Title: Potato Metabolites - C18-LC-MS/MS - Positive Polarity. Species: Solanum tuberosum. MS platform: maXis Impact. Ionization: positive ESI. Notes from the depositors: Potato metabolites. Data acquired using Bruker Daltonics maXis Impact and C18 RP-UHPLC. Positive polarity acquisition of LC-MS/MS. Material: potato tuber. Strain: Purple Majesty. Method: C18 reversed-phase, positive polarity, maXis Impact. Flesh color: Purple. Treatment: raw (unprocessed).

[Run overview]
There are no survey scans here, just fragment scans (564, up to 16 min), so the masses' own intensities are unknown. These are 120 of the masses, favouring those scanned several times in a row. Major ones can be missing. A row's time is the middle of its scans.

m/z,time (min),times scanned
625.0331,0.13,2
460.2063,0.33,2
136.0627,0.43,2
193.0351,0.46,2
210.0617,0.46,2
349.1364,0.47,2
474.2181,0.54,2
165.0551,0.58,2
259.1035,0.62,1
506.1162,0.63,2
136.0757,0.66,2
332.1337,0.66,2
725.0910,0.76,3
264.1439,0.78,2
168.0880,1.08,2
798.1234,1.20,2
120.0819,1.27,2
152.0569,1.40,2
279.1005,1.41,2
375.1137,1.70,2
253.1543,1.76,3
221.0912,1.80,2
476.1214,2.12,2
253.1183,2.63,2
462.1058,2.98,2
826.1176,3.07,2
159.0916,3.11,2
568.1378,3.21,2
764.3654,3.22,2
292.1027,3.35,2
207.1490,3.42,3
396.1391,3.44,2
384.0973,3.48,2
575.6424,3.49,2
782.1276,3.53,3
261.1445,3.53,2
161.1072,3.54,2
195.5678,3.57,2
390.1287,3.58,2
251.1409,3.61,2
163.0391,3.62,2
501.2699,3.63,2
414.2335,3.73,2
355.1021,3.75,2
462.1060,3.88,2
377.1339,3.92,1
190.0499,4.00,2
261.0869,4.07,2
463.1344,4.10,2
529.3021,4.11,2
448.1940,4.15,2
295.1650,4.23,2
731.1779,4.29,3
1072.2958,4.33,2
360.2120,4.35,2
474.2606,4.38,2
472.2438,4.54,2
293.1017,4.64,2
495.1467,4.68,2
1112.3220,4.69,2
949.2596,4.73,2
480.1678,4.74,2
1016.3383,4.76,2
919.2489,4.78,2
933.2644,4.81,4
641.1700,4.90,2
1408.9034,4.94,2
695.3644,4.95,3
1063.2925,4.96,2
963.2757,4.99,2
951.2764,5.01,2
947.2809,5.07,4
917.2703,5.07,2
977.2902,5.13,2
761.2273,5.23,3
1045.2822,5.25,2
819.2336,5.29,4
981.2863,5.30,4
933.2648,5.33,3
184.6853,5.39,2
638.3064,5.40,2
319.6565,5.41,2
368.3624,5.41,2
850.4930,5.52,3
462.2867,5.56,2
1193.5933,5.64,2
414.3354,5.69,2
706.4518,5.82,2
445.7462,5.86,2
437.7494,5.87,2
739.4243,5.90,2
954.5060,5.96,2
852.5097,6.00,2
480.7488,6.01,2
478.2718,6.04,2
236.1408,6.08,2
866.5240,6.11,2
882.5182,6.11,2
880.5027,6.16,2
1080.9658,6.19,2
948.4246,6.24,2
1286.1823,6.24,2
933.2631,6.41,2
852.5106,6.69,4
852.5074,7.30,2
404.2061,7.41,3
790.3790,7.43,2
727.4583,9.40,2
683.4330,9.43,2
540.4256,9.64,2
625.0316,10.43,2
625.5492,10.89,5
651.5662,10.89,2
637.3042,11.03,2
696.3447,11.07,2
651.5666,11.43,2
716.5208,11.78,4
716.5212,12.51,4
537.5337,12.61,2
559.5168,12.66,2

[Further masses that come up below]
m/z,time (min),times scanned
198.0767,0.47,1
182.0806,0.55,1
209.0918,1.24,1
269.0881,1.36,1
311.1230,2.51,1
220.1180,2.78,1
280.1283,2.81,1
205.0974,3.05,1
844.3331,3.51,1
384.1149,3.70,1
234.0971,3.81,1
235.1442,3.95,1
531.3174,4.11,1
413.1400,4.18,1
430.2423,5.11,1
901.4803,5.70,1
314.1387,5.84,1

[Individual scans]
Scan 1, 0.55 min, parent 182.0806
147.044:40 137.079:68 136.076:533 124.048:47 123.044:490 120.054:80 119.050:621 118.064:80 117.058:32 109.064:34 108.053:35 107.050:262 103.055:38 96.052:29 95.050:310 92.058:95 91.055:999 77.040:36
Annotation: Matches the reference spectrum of Tyrosine. Formula C9H11NO3, ion [M+H]+, structure C(N)(Cc1ccc(O)cc1)C(=O)O. Belongs to Carboxylic acids and derivatives.
Peaks:
  147.044 C9H7O2+ (H2O + NH3 lost)
  136.076 C8H10NO+ tyrosine immonium
  123.044 C7H7O2+ (C2H5NO lost)
  119.050 C8H7O+ (CH5NO2 lost)
  109.064 C7H9O+ (C2H3NO2 lost)
  107.050 C7H7O+ hydroxybenzyl
  95.050 C6H7O+ (C3H5NO2 lost)

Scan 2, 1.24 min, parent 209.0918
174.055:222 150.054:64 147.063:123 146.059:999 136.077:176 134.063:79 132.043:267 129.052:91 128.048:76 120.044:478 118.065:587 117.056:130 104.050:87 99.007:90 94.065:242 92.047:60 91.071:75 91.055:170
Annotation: [M+H]+ of C10H12N2O3. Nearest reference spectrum Kynurenine, Nc1ccccc1C(=O)CC(N)C(=O)O; the fit is partial, so an isomer is as likely. Class: Organic oxygen compounds > Organooxygen compounds.
Peaks:
  174.055 C10H8NO2+ (H2O + NH3 lost)
  146.059 C9H8NO+ (CH5NO2 lost)
  136.077 C8H10NO+ (C2H3NO2 lost)
  120.044 C7H6NO+ (C3H7NO2 lost)
  118.065 C8H8N+ (C2H5NO3 lost)
  117.056 C8H7N+•
  104.050 C7H6N+ (C3H7NO3 lost)
  99.007 C4H3O3+ (C6H10N2 lost)
  94.065 C6H8N+ (C4H5NO3 lost)
  91.055 C7H7+ (C3H6N2O3 lost)

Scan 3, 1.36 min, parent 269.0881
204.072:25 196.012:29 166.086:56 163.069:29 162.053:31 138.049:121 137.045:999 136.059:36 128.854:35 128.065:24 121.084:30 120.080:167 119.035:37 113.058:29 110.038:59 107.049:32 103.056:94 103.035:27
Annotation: Likely Inosine, O=c1nc[nH]c2c1ncn2C1OC(CO)C(O)C1O or a close isomer (C10H12N4O5, [M+H]+). Estimated probability 0.82.
Peaks:
  166.086 C9H12NO2+ (CHN3O3 lost)
  137.045 C4H9O5+ (C6H4N4 lost)
  120.080 C8H10N+ (C2H3N3O5 lost)

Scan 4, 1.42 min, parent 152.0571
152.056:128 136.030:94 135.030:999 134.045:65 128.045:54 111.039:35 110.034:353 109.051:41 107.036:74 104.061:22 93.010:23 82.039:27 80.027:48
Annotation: Level 2: guanine | C5H5N5O | [M+H]+ | Nc1nc(=O)c2[nH]cnc2[nH]1 Ambiguous: Isoguanine (Nc1nc(=O)[nH]c2nc[nH]c12) fits too. (Organoheterocyclic compounds / Imidazopyrimidines).
Peaks:
  152.056 C5H6N5O+ (precursor)
  135.030 C5H3N4O+ (NH3 lost)
  110.034 C4H4N3O+ (CH2N2 lost)
  109.051 C4H5N4+ (HNCO lost)

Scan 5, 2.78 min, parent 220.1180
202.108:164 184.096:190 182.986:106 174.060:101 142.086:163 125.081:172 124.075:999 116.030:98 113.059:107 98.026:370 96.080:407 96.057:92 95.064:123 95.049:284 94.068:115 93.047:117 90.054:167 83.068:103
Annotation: [M+H]+ of C9H17NO5; best candidate, uncertain: pantothenic acid, CC(C)(CO)C(O)C(=O)NCCC(=O)O. Estimated probability 0.56.
Candidates for C9H17NO5 [M+H]+, with the chance of each:
  pantothenic acid, CC(C)(CO)C(O)C(=O)NCCC(=O)O: 56%
  3-[(2,4-dihydroxy-4-methylpentanoyl)amino]propanoic acid, CC(C)(O)CC(O)C(=O)NCCC(=O)O: 3%
  something else: 41%
Peaks:
  202.108 C9H16NO4+ (H2O lost)
  184.096 C9H14NO3+ (2 H2O lost)
  142.086 C7H12NO2+ (C2H6O3 lost)
  124.075 C7H10NO+
  113.059 C6H9O2+ (C3H9NO3 lost)
  95.049 C6H7O+
  90.054 C3H8NO2+ (C6H10O3 lost)

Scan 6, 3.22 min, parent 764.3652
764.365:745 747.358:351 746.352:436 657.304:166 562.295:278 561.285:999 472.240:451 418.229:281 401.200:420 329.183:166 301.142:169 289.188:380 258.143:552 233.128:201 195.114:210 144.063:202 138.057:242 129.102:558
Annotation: [M+H]+ of C31H53N7O15; a weak lead is CC(=O)NC1C(O)OC(CO)C(O)C1OC(C)C(=O)NC(C)C(=O)NC(CCC(=O)NC(CCCCN)C(=O)NC(C)C(=O)NC(C)C(=O)O)C(=O)O or something close to it. Estimated probability 0.59. Likely class: Polypeptides.
Peaks:
  764.365 C31H54N7O15+ (precursor)
  746.352 C31H52N7O14+ (H2O lost)
  657.304 C25H47N5O15+•
  289.188 C12H25N4O4+
  258.143 C9H18N6O3+•
  233.128 C13H17N2O2+
  129.102 C6H13N2O+

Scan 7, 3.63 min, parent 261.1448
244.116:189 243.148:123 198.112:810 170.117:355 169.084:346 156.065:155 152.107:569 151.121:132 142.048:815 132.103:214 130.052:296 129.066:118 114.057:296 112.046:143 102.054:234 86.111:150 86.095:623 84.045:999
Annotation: Likely gamma-Glutamylleucine, CC(C)CC(NC(=O)CCC(N)C(=O)O)C(=O)O or a close isomer (C11H20N2O5, [M+H]+). Estimated probability 0.86. Likely class: Carboxylic acids and derivatives.
Candidates for C11H20N2O5 [M+H]+, with the chance of each:
  gamma-Glutamylleucine, CC(C)CC(NC(=O)CCC(N)C(=O)O)C(=O)O: 45%
  gamma-Glu-Ile, CCC(C)C(NC(=O)CCC(N)C(=O)O)C(=O)O: 5%
  CC(C)CC(NC(CCC(N)=O)C(=O)O)C(=O)O: 4%
  Glu-Leu, CC(C)CC(NC(=O)C(N)CCC(=O)O)C(=O)O: 3%
  something else: 43%
Peaks:
  244.116 C11H18NO5+ (NH3 lost)
  198.112 C10H16NO3+ (CH5NO2 lost)
  170.117 C9H16NO2+ (C2H5NO3 lost)
  156.065 C7H10NO3+ (C4H11NO2 lost)
  152.107 C9H14NO+ (C2H7NO4 lost)
  132.103 C6H14NO2+ (C5H7NO3 lost)
  130.052 C8H6N2+•
  129.066 C5H9N2O2+ (C6H12O3 lost)
  102.054 C4H8NO2+ (C7H13NO3 lost)
  84.045 C4H6NO+ (C7H15NO4 lost)

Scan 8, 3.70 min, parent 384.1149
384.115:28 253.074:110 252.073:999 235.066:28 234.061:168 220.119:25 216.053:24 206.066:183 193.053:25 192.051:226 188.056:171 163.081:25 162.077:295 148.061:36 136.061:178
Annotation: Neutral formula C14H17N5O8 ([M+H]+); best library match S-N6-succinyladenosine, SMILES O=C(O)CC(Nc1ncnc2c1ncn2C1OC(CO)C(O)C1O)C(=O)O. No standard was run, so an isomer is possible. Belongs to Purine nucleosides.
Peaks:
  384.115 C14H18N5O8+ (precursor)
  252.073 C9H10N5O4+ (C5H8O4 lost)
  162.077 C7H8N5+

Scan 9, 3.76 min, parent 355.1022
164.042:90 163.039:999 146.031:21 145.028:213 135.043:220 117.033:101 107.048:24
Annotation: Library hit: Chlorogenic Acid; C16H18O9; [M+H]+; OC(=O)C1(O)CC(O)C(O)C(OC(=O)C=Cc2ccc(O)c(O)c2)C1. Alternative with the same formula: Cryptochlorogenic acid (O=C(C=Cc1ccc(O)c(O)c1)OC1C(O)CC(O)(C(=O)O)CC1O). Belongs to Organic oxygen compounds / Organooxygen compounds.
Peaks:
  163.039 C9H7O3+ (C7H12O6 lost)
  145.028 C9H5O2+
  135.043 C8H7O2+
  117.033 C8H5O+
  107.048 C7H7O+

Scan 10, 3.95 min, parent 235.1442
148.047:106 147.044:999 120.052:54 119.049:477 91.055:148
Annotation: Putatively Coumaroyl putrescin (C13H18N2O2, [M+H]+): NCCCCNC(=O)C=Cc1ccc(O)cc1. Class: Cinnamic acids and derivatives.
Peaks:
  147.044 C9H7O2+ coumaroyl acylium
  119.049 C8H7O+ (C5H12N2O lost)
  91.055 C7H7+ benzyl/tropylium

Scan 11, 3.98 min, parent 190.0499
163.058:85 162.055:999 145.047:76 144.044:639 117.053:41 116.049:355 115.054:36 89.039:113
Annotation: Level 3: C10H7NO3 | [M+H]+ | Kynurenic acid or isomer | O=C(O)c1cc(O)c2ccccc2n1 Ambiguous: 1-oxo-1,2-dihydroisoquinoline-3-carboxylic acid (O=C(O)c1cc2ccccc2c(=O)[nH]1) fits too. Belongs to Organoheterocyclic compounds / Quinolines and derivatives.
Peaks:
  162.055 C9H8NO2+ (CO lost)
  144.044 C9H6NO+ (CH2O2 lost)
  116.049 C8H6N+ (C2H2O3 lost)
  89.039 C7H5+ (C3H3NO3 lost)

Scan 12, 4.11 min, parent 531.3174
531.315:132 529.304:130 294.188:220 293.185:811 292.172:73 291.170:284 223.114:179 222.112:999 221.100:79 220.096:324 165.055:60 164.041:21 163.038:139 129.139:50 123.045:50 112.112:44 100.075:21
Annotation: [M+H]+ of C28H42N4O6, probably Kukoamine A, O=C(CCc1ccc(O)c(O)c1)NCCCNCCCCNCCCNC(=O)CCc1ccc(O)c(O)c1. Estimated probability 0.72. Likely class: Phenols.
Candidates for C28H42N4O6 [M+H]+, with the chance of each:
  Kukoamine A, O=C(CCc1ccc(O)c(O)c1)NCCCNCCCCNCCCNC(=O)CCc1ccc(O)c(O)c1: 72%
  Kukoamine B, NCCCN(CCCCNCCCNC(=O)CCc1ccc(O)c(O)c1)C(=O)CCc1ccc(O)c(O)c1: 21%
  Kukoamine C, NCCCN(CCCCN(CCCN)C(=O)CCc1ccc(O)c(O)c1)C(=O)CCc1ccc(O)c(O)c1: 3%
  something else: 4%
Peaks:
  531.315 C28H43N4O6+ (precursor)
  293.185 C16H25N2O3+
  291.170 C16H23N2O3+
  222.112 C12H16NO3+
  220.096 C12H14NO3+
  165.055 C9H9O3+
  163.038 C9H7O3+
  129.139 C7H17N2+
  123.045 C7H7O2+
  112.112 C7H14N+

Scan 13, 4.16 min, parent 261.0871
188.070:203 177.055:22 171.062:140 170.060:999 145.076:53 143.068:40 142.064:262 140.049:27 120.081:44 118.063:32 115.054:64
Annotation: [M+H]+ of C13H12N2O4; best candidate, uncertain: O=C(O)C1Cc2c([nH]c3ccccc23)C(C(=O)O)N1. Estimated probability 0.59.
Candidates for C13H12N2O4 [M+H]+, with the chance of each:
  O=C(O)C1Cc2c([nH]c3ccccc23)C(C(=O)O)N1: 59%
  something else: 41%
Peaks:
  188.070 C11H10NO2+ (C2H3NO2 lost)
  170.060 C11H8NO+ (C2H5NO3 lost)
  145.076 C9H9N2+ (C4H4O4 lost)
  142.064 C10H8N+ (C3H5NO4 lost)
  120.081 C8H10N+ (C5H3NO4 lost)
  115.054 C9H7+ (C4H6N2O4 lost)

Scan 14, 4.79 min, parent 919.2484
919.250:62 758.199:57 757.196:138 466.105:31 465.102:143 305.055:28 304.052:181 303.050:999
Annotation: [M]+ of C42H47O23; a weak lead is Delphinidin-3-coumaroyl rutinoside-5-glucoside, CC1OC(OCC2OC(Oc3cc4c(OC5OC(CO)C(O)C(O)C5O)cc(O)cc4[o+]c3-c3cc(O)c(O)c(O)c3)C(O)C(O)C2O)C(O)C(O)C1OC(=O)C=Cc1ccc(O)cc1 or something close to it. Estimated probability 0.54. Likely class: Flavonoids.
Peaks:
  919.250 C42H47O23+ (precursor)
  757.196 C36H37O18+ (C6H10O5 lost)
  465.102 C21H21O12+
  303.050 C15H11O7+

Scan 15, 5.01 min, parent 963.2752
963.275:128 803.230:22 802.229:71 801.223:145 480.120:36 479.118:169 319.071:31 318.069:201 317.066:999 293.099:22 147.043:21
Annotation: [M]+ of C44H51O24; a weak lead is COc1cc(C=CC(=O)OC2C(C)OC(OCC3OC(Oc4cc5c(OC6OC(CO)C(O)C(O)C6O)cc(O)cc5[o+]c4-c4cc(O)c(O)c(OC)c4)C(O)C(O)C3O)C(O)C2O)ccc1O or something close to it. Estimated probability 0.53. Likely class: Flavonoids.
Candidates for C44H51O24 [M]+, with the chance of each:
  COc1cc(C=CC(=O)OC2C(C)OC(OCC3OC(Oc4cc5c(OC6OC(CO)C(O)C(O)C6O)cc(O)cc5[o+]c4-c4cc(O)c(O)c(OC)c4)C(O)C(O)C3O)C(O)C2O)ccc1O: 33%
  COc1ccc(C=CC(=O)OC2C(C)OC(OCC3OC(Oc4cc5c(OC6OC(CO)C(O)C(O)C6O)cc(O)cc5[o+]c4-c4cc(O)c(O)c(OC)c4)C(O)C(O)C3O)C(O)C2O)cc1O: 4%
  COc1cc(C=CC(=O)OC2C(O)C(C)OC(OC3C(CO)OC(Oc4cc5c(OC6OC(CO)C(O)C(O)C6O)cc(O)cc5[o+]c4-c4cc(O)c(O)c(OC)c4)C(O)C3O)C2O)ccc1O: 4%
  something else: 59%
Peaks:
  963.275 C44H51O24+ (precursor)
  801.223 C38H41O19+ (C6H10O5 lost)
  479.118 C22H23O12+
  317.066 C16H13O7+

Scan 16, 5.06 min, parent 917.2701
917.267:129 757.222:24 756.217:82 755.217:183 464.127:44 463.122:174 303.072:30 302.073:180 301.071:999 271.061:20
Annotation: Level 2: C43H49O22 | [M]+ | c1(-c2[o+]c3cccc(OC4OC(CO)C(O)C(O)C4O)c3cc2OC2OC(COC3OC(C)C(OC(=O)C=Cc4ccc(O)cc4)C(O)C3O)C(O)C(O)C2O)cc(O)c(O)c(OC)c1 No standard was run, so an isomer is possible.
Peaks:
  917.267 C43H49O22+ (precursor)
  755.217 C37H39O17+ (C6H10O5 lost)
  463.122 C22H23O11+
  301.071 C16H13O6+
  271.061 C15H11O5+

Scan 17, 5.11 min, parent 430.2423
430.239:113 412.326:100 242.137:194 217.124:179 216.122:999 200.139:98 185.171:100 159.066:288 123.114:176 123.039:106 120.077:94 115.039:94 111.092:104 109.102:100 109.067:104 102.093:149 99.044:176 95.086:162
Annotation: [M+H]+ of C21H35NO8; best candidate, uncertain: COC(=O)CCC(=O)OCCN1C(C)(C)CC(OC(=O)CCC(=O)OC)CC1(C)C. A better scan would help confirm this. Estimated probability 0.69.
Candidates for C21H35NO8 [M+H]+, with the chance of each:
  COC(=O)CCC(=O)OCCN1C(C)(C)CC(OC(=O)CCC(=O)OC)CC1(C)C: 69%
  something else: 31%
Peaks:
  430.239 C21H36NO8+ (precursor)
  242.137 C12H20NO4+ (C9H16O4 lost)
  216.122 C10H18NO4+
  159.066 C7H11O4+
  115.039 C5H7O3+
  109.102 C8H13+
  99.044 C5H7O2+
  95.086 C7H11+

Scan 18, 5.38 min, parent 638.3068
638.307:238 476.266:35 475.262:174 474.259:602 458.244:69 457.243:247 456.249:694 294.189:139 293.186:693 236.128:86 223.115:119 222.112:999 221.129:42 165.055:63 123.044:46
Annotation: [M+H]+ of C34H43N3O9; best candidate, uncertain: O=C(CCc1ccc(O)c(O)c1)NCCCCN(CCCNC(=O)CCc1ccc(O)c(O)c1)C(=O)CCc1ccc(O)c(O)c1. Estimated probability 0.52. Likely class: Phenols.
Candidates for C34H43N3O9 [M+H]+, with the chance of each:
  O=C(CCc1ccc(O)c(O)c1)NCCCCN(CCCNC(=O)CCc1ccc(O)c(O)c1)C(=O)CCc1ccc(O)c(O)c1: 52%
  O=C(CCc1ccc(O)c(O)c1)NCCCNCCCCN(C(=O)CCc1ccc(O)c(O)c1)C(=O)CCc1ccc(O)c(O)c1 (in silico): 3%
  something else: 45%
Peaks:
  638.307 C34H44N3O9+ (precursor)
  474.259 C25H36N3O6+ (C9H8O3 lost)
  458.244 C28H32N3O3+ (C6H12O6 lost)
  457.243 C23H37O9+ (C11H7N3 lost)
  456.249 C25H34N3O5+ (C9H10O4 lost)
  293.186 C16H25N2O3+
  236.128 C13H18NO3+
  222.112 C12H16NO3+
  221.129 C12H17N2O2+
  165.055 C9H9O3+
  123.044 C7H7O2+

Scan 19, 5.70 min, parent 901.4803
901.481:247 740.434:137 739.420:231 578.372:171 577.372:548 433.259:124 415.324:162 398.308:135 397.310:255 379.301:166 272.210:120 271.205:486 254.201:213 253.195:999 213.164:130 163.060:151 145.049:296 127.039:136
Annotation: [M+H-H2O]+ of C45H74O19; a weak lead is CC(CCC1(O)OC2CC3C4CC=C5CC(OC6OC(CO)C(OC7OC(CO)C(O)C(O)C7O)C(O)C6O)CCC5(C)C4CCC3(C)C2C1C)COC1OC(CO)C(O)C(O)C1O or something close to it. Estimated probability 0.52. Likely class: Steroids and steroid derivatives.
Candidates for C45H74O19 [M+H-H2O]+, with the chance of each:
  CC(CCC1(O)OC2CC3C4CC=C5CC(OC6OC(CO)C(O)C(O)C6OC6OC(CO)C(O)C(O)C6O)CCC5(C)C4CCC3(C)C2C1C)COC1OC(CO)C(O)C(O)C1O: 4%
  Melongoside O, CC(CCC1(O)OC2CC3C4CC=C5CC(OC6OC(CO)C(O)C(OC7OC(CO)C(O)C(O)C7O)C6O)CCC5(C)C4CCC3(C)C2C1C)COC1OC(CO)C(O)C(O)C1O: 4%
  CC(CCC1(O)OC2CC3C4CC=C5CC(OC6OC(CO)C(OC7OC(CO)C(O)C(O)C7O)C(O)C6O)CCC5(C)C4CCC3(C)C2C1C)COC1OC(CO)C(O)C(O)C1O: 4%
  something else: 88%
Peaks:
  901.481 C45H73O18+ (precursor)
  740.434 C39H64O13+•
  577.372 C33H53O8+
  433.259 C25H37O6+
  397.310 C27H41O2+
  379.301 C27H39O+
  271.205 C19H27O+
  253.195 C19H25+
  213.164 C16H21+
  163.060 C6H11O5+
  145.049 C6H9O4+
  127.039 C6H7O3+

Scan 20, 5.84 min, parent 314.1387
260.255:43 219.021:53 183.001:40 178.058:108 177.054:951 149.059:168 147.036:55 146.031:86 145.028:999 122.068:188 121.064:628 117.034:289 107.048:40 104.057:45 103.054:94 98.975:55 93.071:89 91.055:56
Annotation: [M+H]+ of feruloyltyramine (C18H19NO4); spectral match. OC(C=Cc1ccc(O)c(OC)c1)=NCCc1ccc(O)cc1. Class: Benzenoids / Phenols.
Peaks:
  177.054 C10H9O3+ (C8H11NO lost)
  149.059 C9H9O2+ (C9H11NO2 lost)
  145.028 C9H5O2+ (C9H15NO2 lost)
  121.064 C8H9O+ (C10H11NO3 lost)
  117.034 C8H5O+ (C10H15NO3 lost)
  103.054 C8H7+

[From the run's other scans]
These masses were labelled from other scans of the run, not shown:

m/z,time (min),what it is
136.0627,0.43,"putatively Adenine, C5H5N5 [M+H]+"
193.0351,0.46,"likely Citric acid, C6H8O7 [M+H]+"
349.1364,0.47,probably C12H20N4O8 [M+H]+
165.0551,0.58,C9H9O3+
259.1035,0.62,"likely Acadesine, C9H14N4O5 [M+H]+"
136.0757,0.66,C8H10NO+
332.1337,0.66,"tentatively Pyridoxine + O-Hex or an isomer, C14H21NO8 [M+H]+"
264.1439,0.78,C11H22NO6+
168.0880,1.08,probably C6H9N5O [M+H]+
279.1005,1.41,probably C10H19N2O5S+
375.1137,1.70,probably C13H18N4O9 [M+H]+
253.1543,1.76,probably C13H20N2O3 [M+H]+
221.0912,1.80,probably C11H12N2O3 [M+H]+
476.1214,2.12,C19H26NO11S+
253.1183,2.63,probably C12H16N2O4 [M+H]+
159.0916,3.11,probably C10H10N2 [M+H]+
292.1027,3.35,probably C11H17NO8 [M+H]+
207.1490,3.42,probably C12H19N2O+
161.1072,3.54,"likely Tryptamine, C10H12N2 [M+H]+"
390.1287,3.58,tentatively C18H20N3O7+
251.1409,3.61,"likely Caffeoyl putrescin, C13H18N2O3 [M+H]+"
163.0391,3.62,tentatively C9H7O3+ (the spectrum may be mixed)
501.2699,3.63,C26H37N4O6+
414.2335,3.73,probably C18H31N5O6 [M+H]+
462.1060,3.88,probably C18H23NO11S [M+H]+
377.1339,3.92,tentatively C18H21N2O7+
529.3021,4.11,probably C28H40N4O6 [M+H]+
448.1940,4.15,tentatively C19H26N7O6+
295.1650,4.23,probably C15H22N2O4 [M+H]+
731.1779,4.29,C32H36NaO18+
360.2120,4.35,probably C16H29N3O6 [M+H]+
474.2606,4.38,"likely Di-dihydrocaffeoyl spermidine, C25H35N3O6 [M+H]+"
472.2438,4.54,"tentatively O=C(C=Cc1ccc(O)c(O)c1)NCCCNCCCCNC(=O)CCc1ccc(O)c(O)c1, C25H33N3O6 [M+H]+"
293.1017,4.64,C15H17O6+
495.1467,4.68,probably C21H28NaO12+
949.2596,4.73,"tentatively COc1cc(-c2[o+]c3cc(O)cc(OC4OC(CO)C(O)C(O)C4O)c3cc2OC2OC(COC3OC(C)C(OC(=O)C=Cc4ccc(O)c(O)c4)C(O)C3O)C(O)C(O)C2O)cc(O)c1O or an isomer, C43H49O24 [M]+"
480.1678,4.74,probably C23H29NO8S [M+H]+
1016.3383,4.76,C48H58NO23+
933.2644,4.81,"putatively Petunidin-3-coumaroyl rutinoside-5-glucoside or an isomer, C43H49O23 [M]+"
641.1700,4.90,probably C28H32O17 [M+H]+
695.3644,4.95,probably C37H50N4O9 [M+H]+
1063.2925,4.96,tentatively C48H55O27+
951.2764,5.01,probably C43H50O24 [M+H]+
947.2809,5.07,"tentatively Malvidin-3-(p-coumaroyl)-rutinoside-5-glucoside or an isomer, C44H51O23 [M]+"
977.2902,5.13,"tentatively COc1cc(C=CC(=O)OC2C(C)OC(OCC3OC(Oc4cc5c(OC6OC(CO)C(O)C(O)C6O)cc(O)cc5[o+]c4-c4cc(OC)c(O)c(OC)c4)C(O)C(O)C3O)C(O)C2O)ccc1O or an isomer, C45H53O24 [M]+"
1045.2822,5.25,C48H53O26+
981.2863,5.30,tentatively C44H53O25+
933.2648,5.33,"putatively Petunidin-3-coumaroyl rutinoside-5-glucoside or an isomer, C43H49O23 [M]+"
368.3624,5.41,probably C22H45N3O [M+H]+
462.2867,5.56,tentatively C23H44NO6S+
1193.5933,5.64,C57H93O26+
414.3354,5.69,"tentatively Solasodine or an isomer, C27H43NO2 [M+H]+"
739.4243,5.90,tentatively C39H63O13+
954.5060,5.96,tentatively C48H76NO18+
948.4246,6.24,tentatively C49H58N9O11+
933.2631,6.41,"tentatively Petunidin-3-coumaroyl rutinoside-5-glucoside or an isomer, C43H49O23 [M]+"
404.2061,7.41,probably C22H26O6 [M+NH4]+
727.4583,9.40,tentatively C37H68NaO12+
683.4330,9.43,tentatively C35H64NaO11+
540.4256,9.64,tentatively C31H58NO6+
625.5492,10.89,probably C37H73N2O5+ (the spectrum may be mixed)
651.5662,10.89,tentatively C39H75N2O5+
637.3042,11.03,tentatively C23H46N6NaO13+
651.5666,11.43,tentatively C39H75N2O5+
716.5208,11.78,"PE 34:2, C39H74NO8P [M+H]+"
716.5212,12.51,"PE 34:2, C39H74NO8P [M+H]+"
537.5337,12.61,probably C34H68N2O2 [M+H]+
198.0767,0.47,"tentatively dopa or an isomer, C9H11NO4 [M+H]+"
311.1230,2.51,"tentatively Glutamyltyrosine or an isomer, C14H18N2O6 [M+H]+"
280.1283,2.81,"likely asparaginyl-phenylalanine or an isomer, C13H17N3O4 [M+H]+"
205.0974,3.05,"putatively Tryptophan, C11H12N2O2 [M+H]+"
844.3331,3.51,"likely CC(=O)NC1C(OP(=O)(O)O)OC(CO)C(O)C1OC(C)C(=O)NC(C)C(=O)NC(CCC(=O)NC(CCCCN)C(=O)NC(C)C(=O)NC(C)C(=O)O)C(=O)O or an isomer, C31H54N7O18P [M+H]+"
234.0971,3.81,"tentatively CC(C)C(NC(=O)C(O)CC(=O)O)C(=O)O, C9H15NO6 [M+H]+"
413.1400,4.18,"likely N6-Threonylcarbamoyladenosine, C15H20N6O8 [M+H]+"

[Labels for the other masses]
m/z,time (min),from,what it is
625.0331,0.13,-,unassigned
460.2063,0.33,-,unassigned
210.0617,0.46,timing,probably [M+NH4]+ of the molecule that gives 193.0351 (likely Citric acid)
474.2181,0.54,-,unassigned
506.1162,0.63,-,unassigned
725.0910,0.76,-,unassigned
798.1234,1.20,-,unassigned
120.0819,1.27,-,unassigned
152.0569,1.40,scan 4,"putatively guanine or an isomer, C5H5N5O [M+H]+"
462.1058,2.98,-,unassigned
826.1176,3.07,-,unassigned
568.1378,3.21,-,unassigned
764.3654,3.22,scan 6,"tentatively CC(=O)NC1C(O)OC(CO)C(O)C1OC(C)C(=O)NC(C)C(=O)NC(CCC(=O)NC(CCCCN)C(=O)NC(C)C(=O)NC(C)C(=O)O)C(=O)O or an isomer, C31H53N7O15 [M+H]+"
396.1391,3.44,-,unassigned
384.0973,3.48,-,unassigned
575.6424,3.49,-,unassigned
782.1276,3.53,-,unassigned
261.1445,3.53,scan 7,"likely gamma-Glutamylleucine or an isomer, C11H20N2O5 [M+H]+"
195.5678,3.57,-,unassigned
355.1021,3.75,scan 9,"putatively Chlorogenic Acid or an isomer, C16H18O9 [M+H]+"
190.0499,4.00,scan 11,"tentatively Kynurenic acid or an isomer, C10H7NO3 [M+H]+"
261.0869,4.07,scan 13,"tentatively O=C(O)C1Cc2c([nH]c3ccccc23)C(C(=O)O)N1, C13H12N2O4 [M+H]+"
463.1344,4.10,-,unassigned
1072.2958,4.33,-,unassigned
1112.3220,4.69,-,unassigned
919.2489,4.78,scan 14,"tentatively Delphinidin-3-coumaroyl rutinoside-5-glucoside or an isomer, C42H47O23 [M]+"
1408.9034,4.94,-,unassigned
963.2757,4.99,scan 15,"tentatively COc1cc(C=CC(=O)OC2C(C)OC(OCC3OC(Oc4cc5c(OC6OC(CO)C(O)C(O)C6O)cc(O)cc5[o+]c4-c4cc(O)c(O)c(OC)c4)C(O)C(O)C3O)C(O)C2O)ccc1O or an isomer, C44H51O24 [M]+"
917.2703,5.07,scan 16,"putatively COc1cc(-c2[o+]c3cccc(OC4OC(CO)C(O)C(O)C4O)c3cc2OC2OC(COC3OC(C)C(OC(=O)C=Cc4ccc(O)cc4)C(O)C3O)C(O)C(O)C2O)cc(O)c1O or an isomer, C43H49O22 [M]+"
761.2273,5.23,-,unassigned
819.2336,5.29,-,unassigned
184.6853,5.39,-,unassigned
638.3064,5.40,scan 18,"tentatively O=C(CCc1ccc(O)c(O)c1)NCCCCN(CCCNC(=O)CCc1ccc(O)c(O)c1)C(=O)CCc1ccc(O)c(O)c1, C34H43N3O9 [M+H]+"
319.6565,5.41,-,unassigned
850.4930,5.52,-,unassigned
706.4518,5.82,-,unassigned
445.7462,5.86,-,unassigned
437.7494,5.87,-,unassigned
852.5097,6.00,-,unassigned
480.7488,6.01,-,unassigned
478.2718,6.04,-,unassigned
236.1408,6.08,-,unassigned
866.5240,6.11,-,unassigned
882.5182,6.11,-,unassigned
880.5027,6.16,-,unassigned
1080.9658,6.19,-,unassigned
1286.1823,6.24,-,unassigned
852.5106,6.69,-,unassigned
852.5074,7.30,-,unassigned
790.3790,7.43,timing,probably [2M+NH4]+ of the molecule that gives 404.2061 (C22H26O6)
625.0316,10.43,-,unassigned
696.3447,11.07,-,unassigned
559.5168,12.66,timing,probably [M+Na]+ of the molecule that gives 537.5337 (C34H68N2O2)
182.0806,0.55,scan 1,"putatively Tyrosine, C9H11NO3 [M+H]+"
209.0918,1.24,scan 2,"tentatively Kynurenine or an isomer, C10H12N2O3 [M+H]+"
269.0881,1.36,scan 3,"likely Inosine or an isomer, C10H12N4O5 [M+H]+"
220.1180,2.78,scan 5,"tentatively pantothenic acid, C9H17NO5 [M+H]+"
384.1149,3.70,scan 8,"putatively S-N6-succinyladenosine, C14H17N5O8 [M+H]+"
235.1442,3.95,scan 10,"putatively Coumaroyl putrescin, C13H18N2O2 [M+H]+"
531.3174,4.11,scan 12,"likely Kukoamine A, C28H42N4O6 [M+H]+"
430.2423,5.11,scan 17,"tentatively COC(=O)CCC(=O)OCCN1C(C)(C)CC(OC(=O)CCC(=O)OC)CC1(C)C, C21H35NO8 [M+H]+, usually a lab contaminant"
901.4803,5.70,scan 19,"tentatively CC(CCC1(O)OC2CC3C4CC=C5CC(OC6OC(CO)C(OC7OC(CO)C(O)C(O)C7O)C(O)C6O)CCC5(C)C4CCC3(C)C2C1C)COC1OC(CO)C(O)C(O)C1O or an isomer, C45H74O19 [M+H-H2O]+"
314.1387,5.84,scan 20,"putatively feruloyltyramine, C18H19NO4 [M+H]+"

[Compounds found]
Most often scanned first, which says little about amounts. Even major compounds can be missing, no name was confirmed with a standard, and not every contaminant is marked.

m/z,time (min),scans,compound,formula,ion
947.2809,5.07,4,tentatively Malvidin-3-(p-coumaroyl)-rutinoside-5-glucoside or an isomer,C44H51O23,[M]+
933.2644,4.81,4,putatively Petunidin-3-coumaroyl rutinoside-5-glucoside or an isomer,C43H49O23,[M]+
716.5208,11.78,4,PE 34:2,C39H74NO8P,[M+H]+
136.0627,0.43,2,putatively Adenine,C5H5N5,[M+H]+
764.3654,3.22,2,tentatively CC(=O)NC1C(O)OC(CO)C(O)C1OC(C)C(=O)NC(C)C(=O)NC(CCC(=O)NC(CCCCN)C(=O)NC(C)C(=O)NC(C)C(=O)O)C(=O)O or an isomer,C31H53N7O15,[M+H]+
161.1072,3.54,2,likely Tryptamine,C10H12N2,[M+H]+
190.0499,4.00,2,tentatively Kynurenic acid or an isomer,C10H7NO3,[M+H]+
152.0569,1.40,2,putatively guanine or an isomer,C5H5N5O,[M+H]+
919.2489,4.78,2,tentatively Delphinidin-3-coumaroyl rutinoside-5-glucoside or an isomer,C42H47O23,[M]+
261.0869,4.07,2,tentatively O=C(O)C1Cc2c([nH]c3ccccc23)C(C(=O)O)N1,C13H12N2O4,[M+H]+
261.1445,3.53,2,likely gamma-Glutamylleucine or an isomer,C11H20N2O5,[M+H]+
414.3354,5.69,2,tentatively Solasodine or an isomer,C27H43NO2,[M+H]+
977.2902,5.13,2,tentatively COc1cc(C=CC(=O)OC2C(C)OC(OCC3OC(Oc4cc5c(OC6OC(CO)C(O)C(O)C6O)cc(O)cc5[o+]c4-c4cc(OC)c(O)c(OC)c4)C(O)C(O)C3O)C(O)C2O)ccc1O or an isomer,C45H53O24,[M]+
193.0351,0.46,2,likely Citric acid,C6H8O7,[M+H]+
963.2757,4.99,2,tentatively COc1cc(C=CC(=O)OC2C(C)OC(OCC3OC(Oc4cc5c(OC6OC(CO)C(O)C(O)C6O)cc(O)cc5[o+]c4-c4cc(O)c(O)c(OC)c4)C(O)C(O)C3O)C(O)C2O)ccc1O or an isomer,C44H51O24,[M]+
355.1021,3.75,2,putatively Chlorogenic Acid or an isomer,C16H18O9,[M+H]+
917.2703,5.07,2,putatively COc1cc(-c2[o+]c3cccc(OC4OC(CO)C(O)C(O)C4O)c3cc2OC2OC(COC3OC(C)C(OC(=O)C=Cc4ccc(O)cc4)C(O)C3O)C(O)C(O)C2O)cc(O)c1O or an isomer,C43H49O22,[M]+
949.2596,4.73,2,tentatively COc1cc(-c2[o+]c3cc(O)cc(OC4OC(CO)C(O)C(O)C4O)c3cc2OC2OC(COC3OC(C)C(OC(=O)C=Cc4ccc(O)c(O)c4)C(O)C3O)C(O)C(O)C2O)cc(O)c1O or an isomer,C43H49O24,[M]+
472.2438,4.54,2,tentatively O=C(C=Cc1ccc(O)c(O)c1)NCCCNCCCCNC(=O)CCc1ccc(O)c(O)c1,C25H33N3O6,[M+H]+
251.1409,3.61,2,likely Caffeoyl putrescin,C13H18N2O3,[M+H]+
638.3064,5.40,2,tentatively O=C(CCc1ccc(O)c(O)c1)NCCCCN(CCCNC(=O)CCc1ccc(O)c(O)c1)C(=O)CCc1ccc(O)c(O)c1,C34H43N3O9,[M+H]+
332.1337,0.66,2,tentatively Pyridoxine + O-Hex or an isomer,C14H21NO8,[M+H]+
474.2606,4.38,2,likely Di-dihydrocaffeoyl spermidine,C25H35N3O6,[M+H]+
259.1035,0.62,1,likely Acadesine,C9H14N4O5,[M+H]+
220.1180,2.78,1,tentatively pantothenic acid,C9H17NO5,[M+H]+
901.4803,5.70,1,tentatively CC(CCC1(O)OC2CC3C4CC=C5CC(OC6OC(CO)C(OC7OC(CO)C(O)C(O)C7O)C(O)C6O)CCC5(C)C4CCC3(C)C2C1C)COC1OC(CO)C(O)C(O)C1O or an isomer,C45H74O19,[M+H-H2O]+
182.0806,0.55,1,putatively Tyrosine,C9H11NO3,[M+H]+
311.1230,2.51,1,tentatively Glutamyltyrosine or an isomer,C14H18N2O6,[M+H]+
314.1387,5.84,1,putatively feruloyltyramine,C18H19NO4,[M+H]+
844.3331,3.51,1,likely CC(=O)NC1C(OP(=O)(O)O)OC(CO)C(O)C1OC(C)C(=O)NC(C)C(=O)NC(CCC(=O)NC(CCCCN)C(=O)NC(C)C(=O)NC(C)C(=O)O)C(=O)O or an isomer,C31H54N7O18P,[M+H]+
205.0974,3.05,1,putatively Tryptophan,C11H12N2O2,[M+H]+
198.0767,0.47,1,tentatively dopa or an isomer,C9H11NO4,[M+H]+
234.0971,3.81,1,tentatively CC(C)C(NC(=O)C(O)CC(=O)O)C(=O)O,C9H15NO6,[M+H]+
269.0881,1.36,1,likely Inosine or an isomer,C10H12N4O5,[M+H]+
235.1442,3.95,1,putatively Coumaroyl putrescin,C13H18N2O2,[M+H]+
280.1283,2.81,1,likely asparaginyl-phenylalanine or an isomer,C13H17N3O4,[M+H]+
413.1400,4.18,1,likely N6-Threonylcarbamoyladenosine,C15H20N6O8,[M+H]+
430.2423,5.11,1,"tentatively COC(=O)CCC(=O)OCCN1C(C)(C)CC(OC(=O)CCC(=O)OC)CC1(C)C, usually a lab contaminant",C21H35NO8,[M+H]+
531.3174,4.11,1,likely Kukoamine A,C28H42N4O6,[M+H]+
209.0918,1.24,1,tentatively Kynurenine or an isomer,C10H12N2O3,[M+H]+
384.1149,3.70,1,putatively S-N6-succinyladenosine,C14H17N5O8,[M+H]+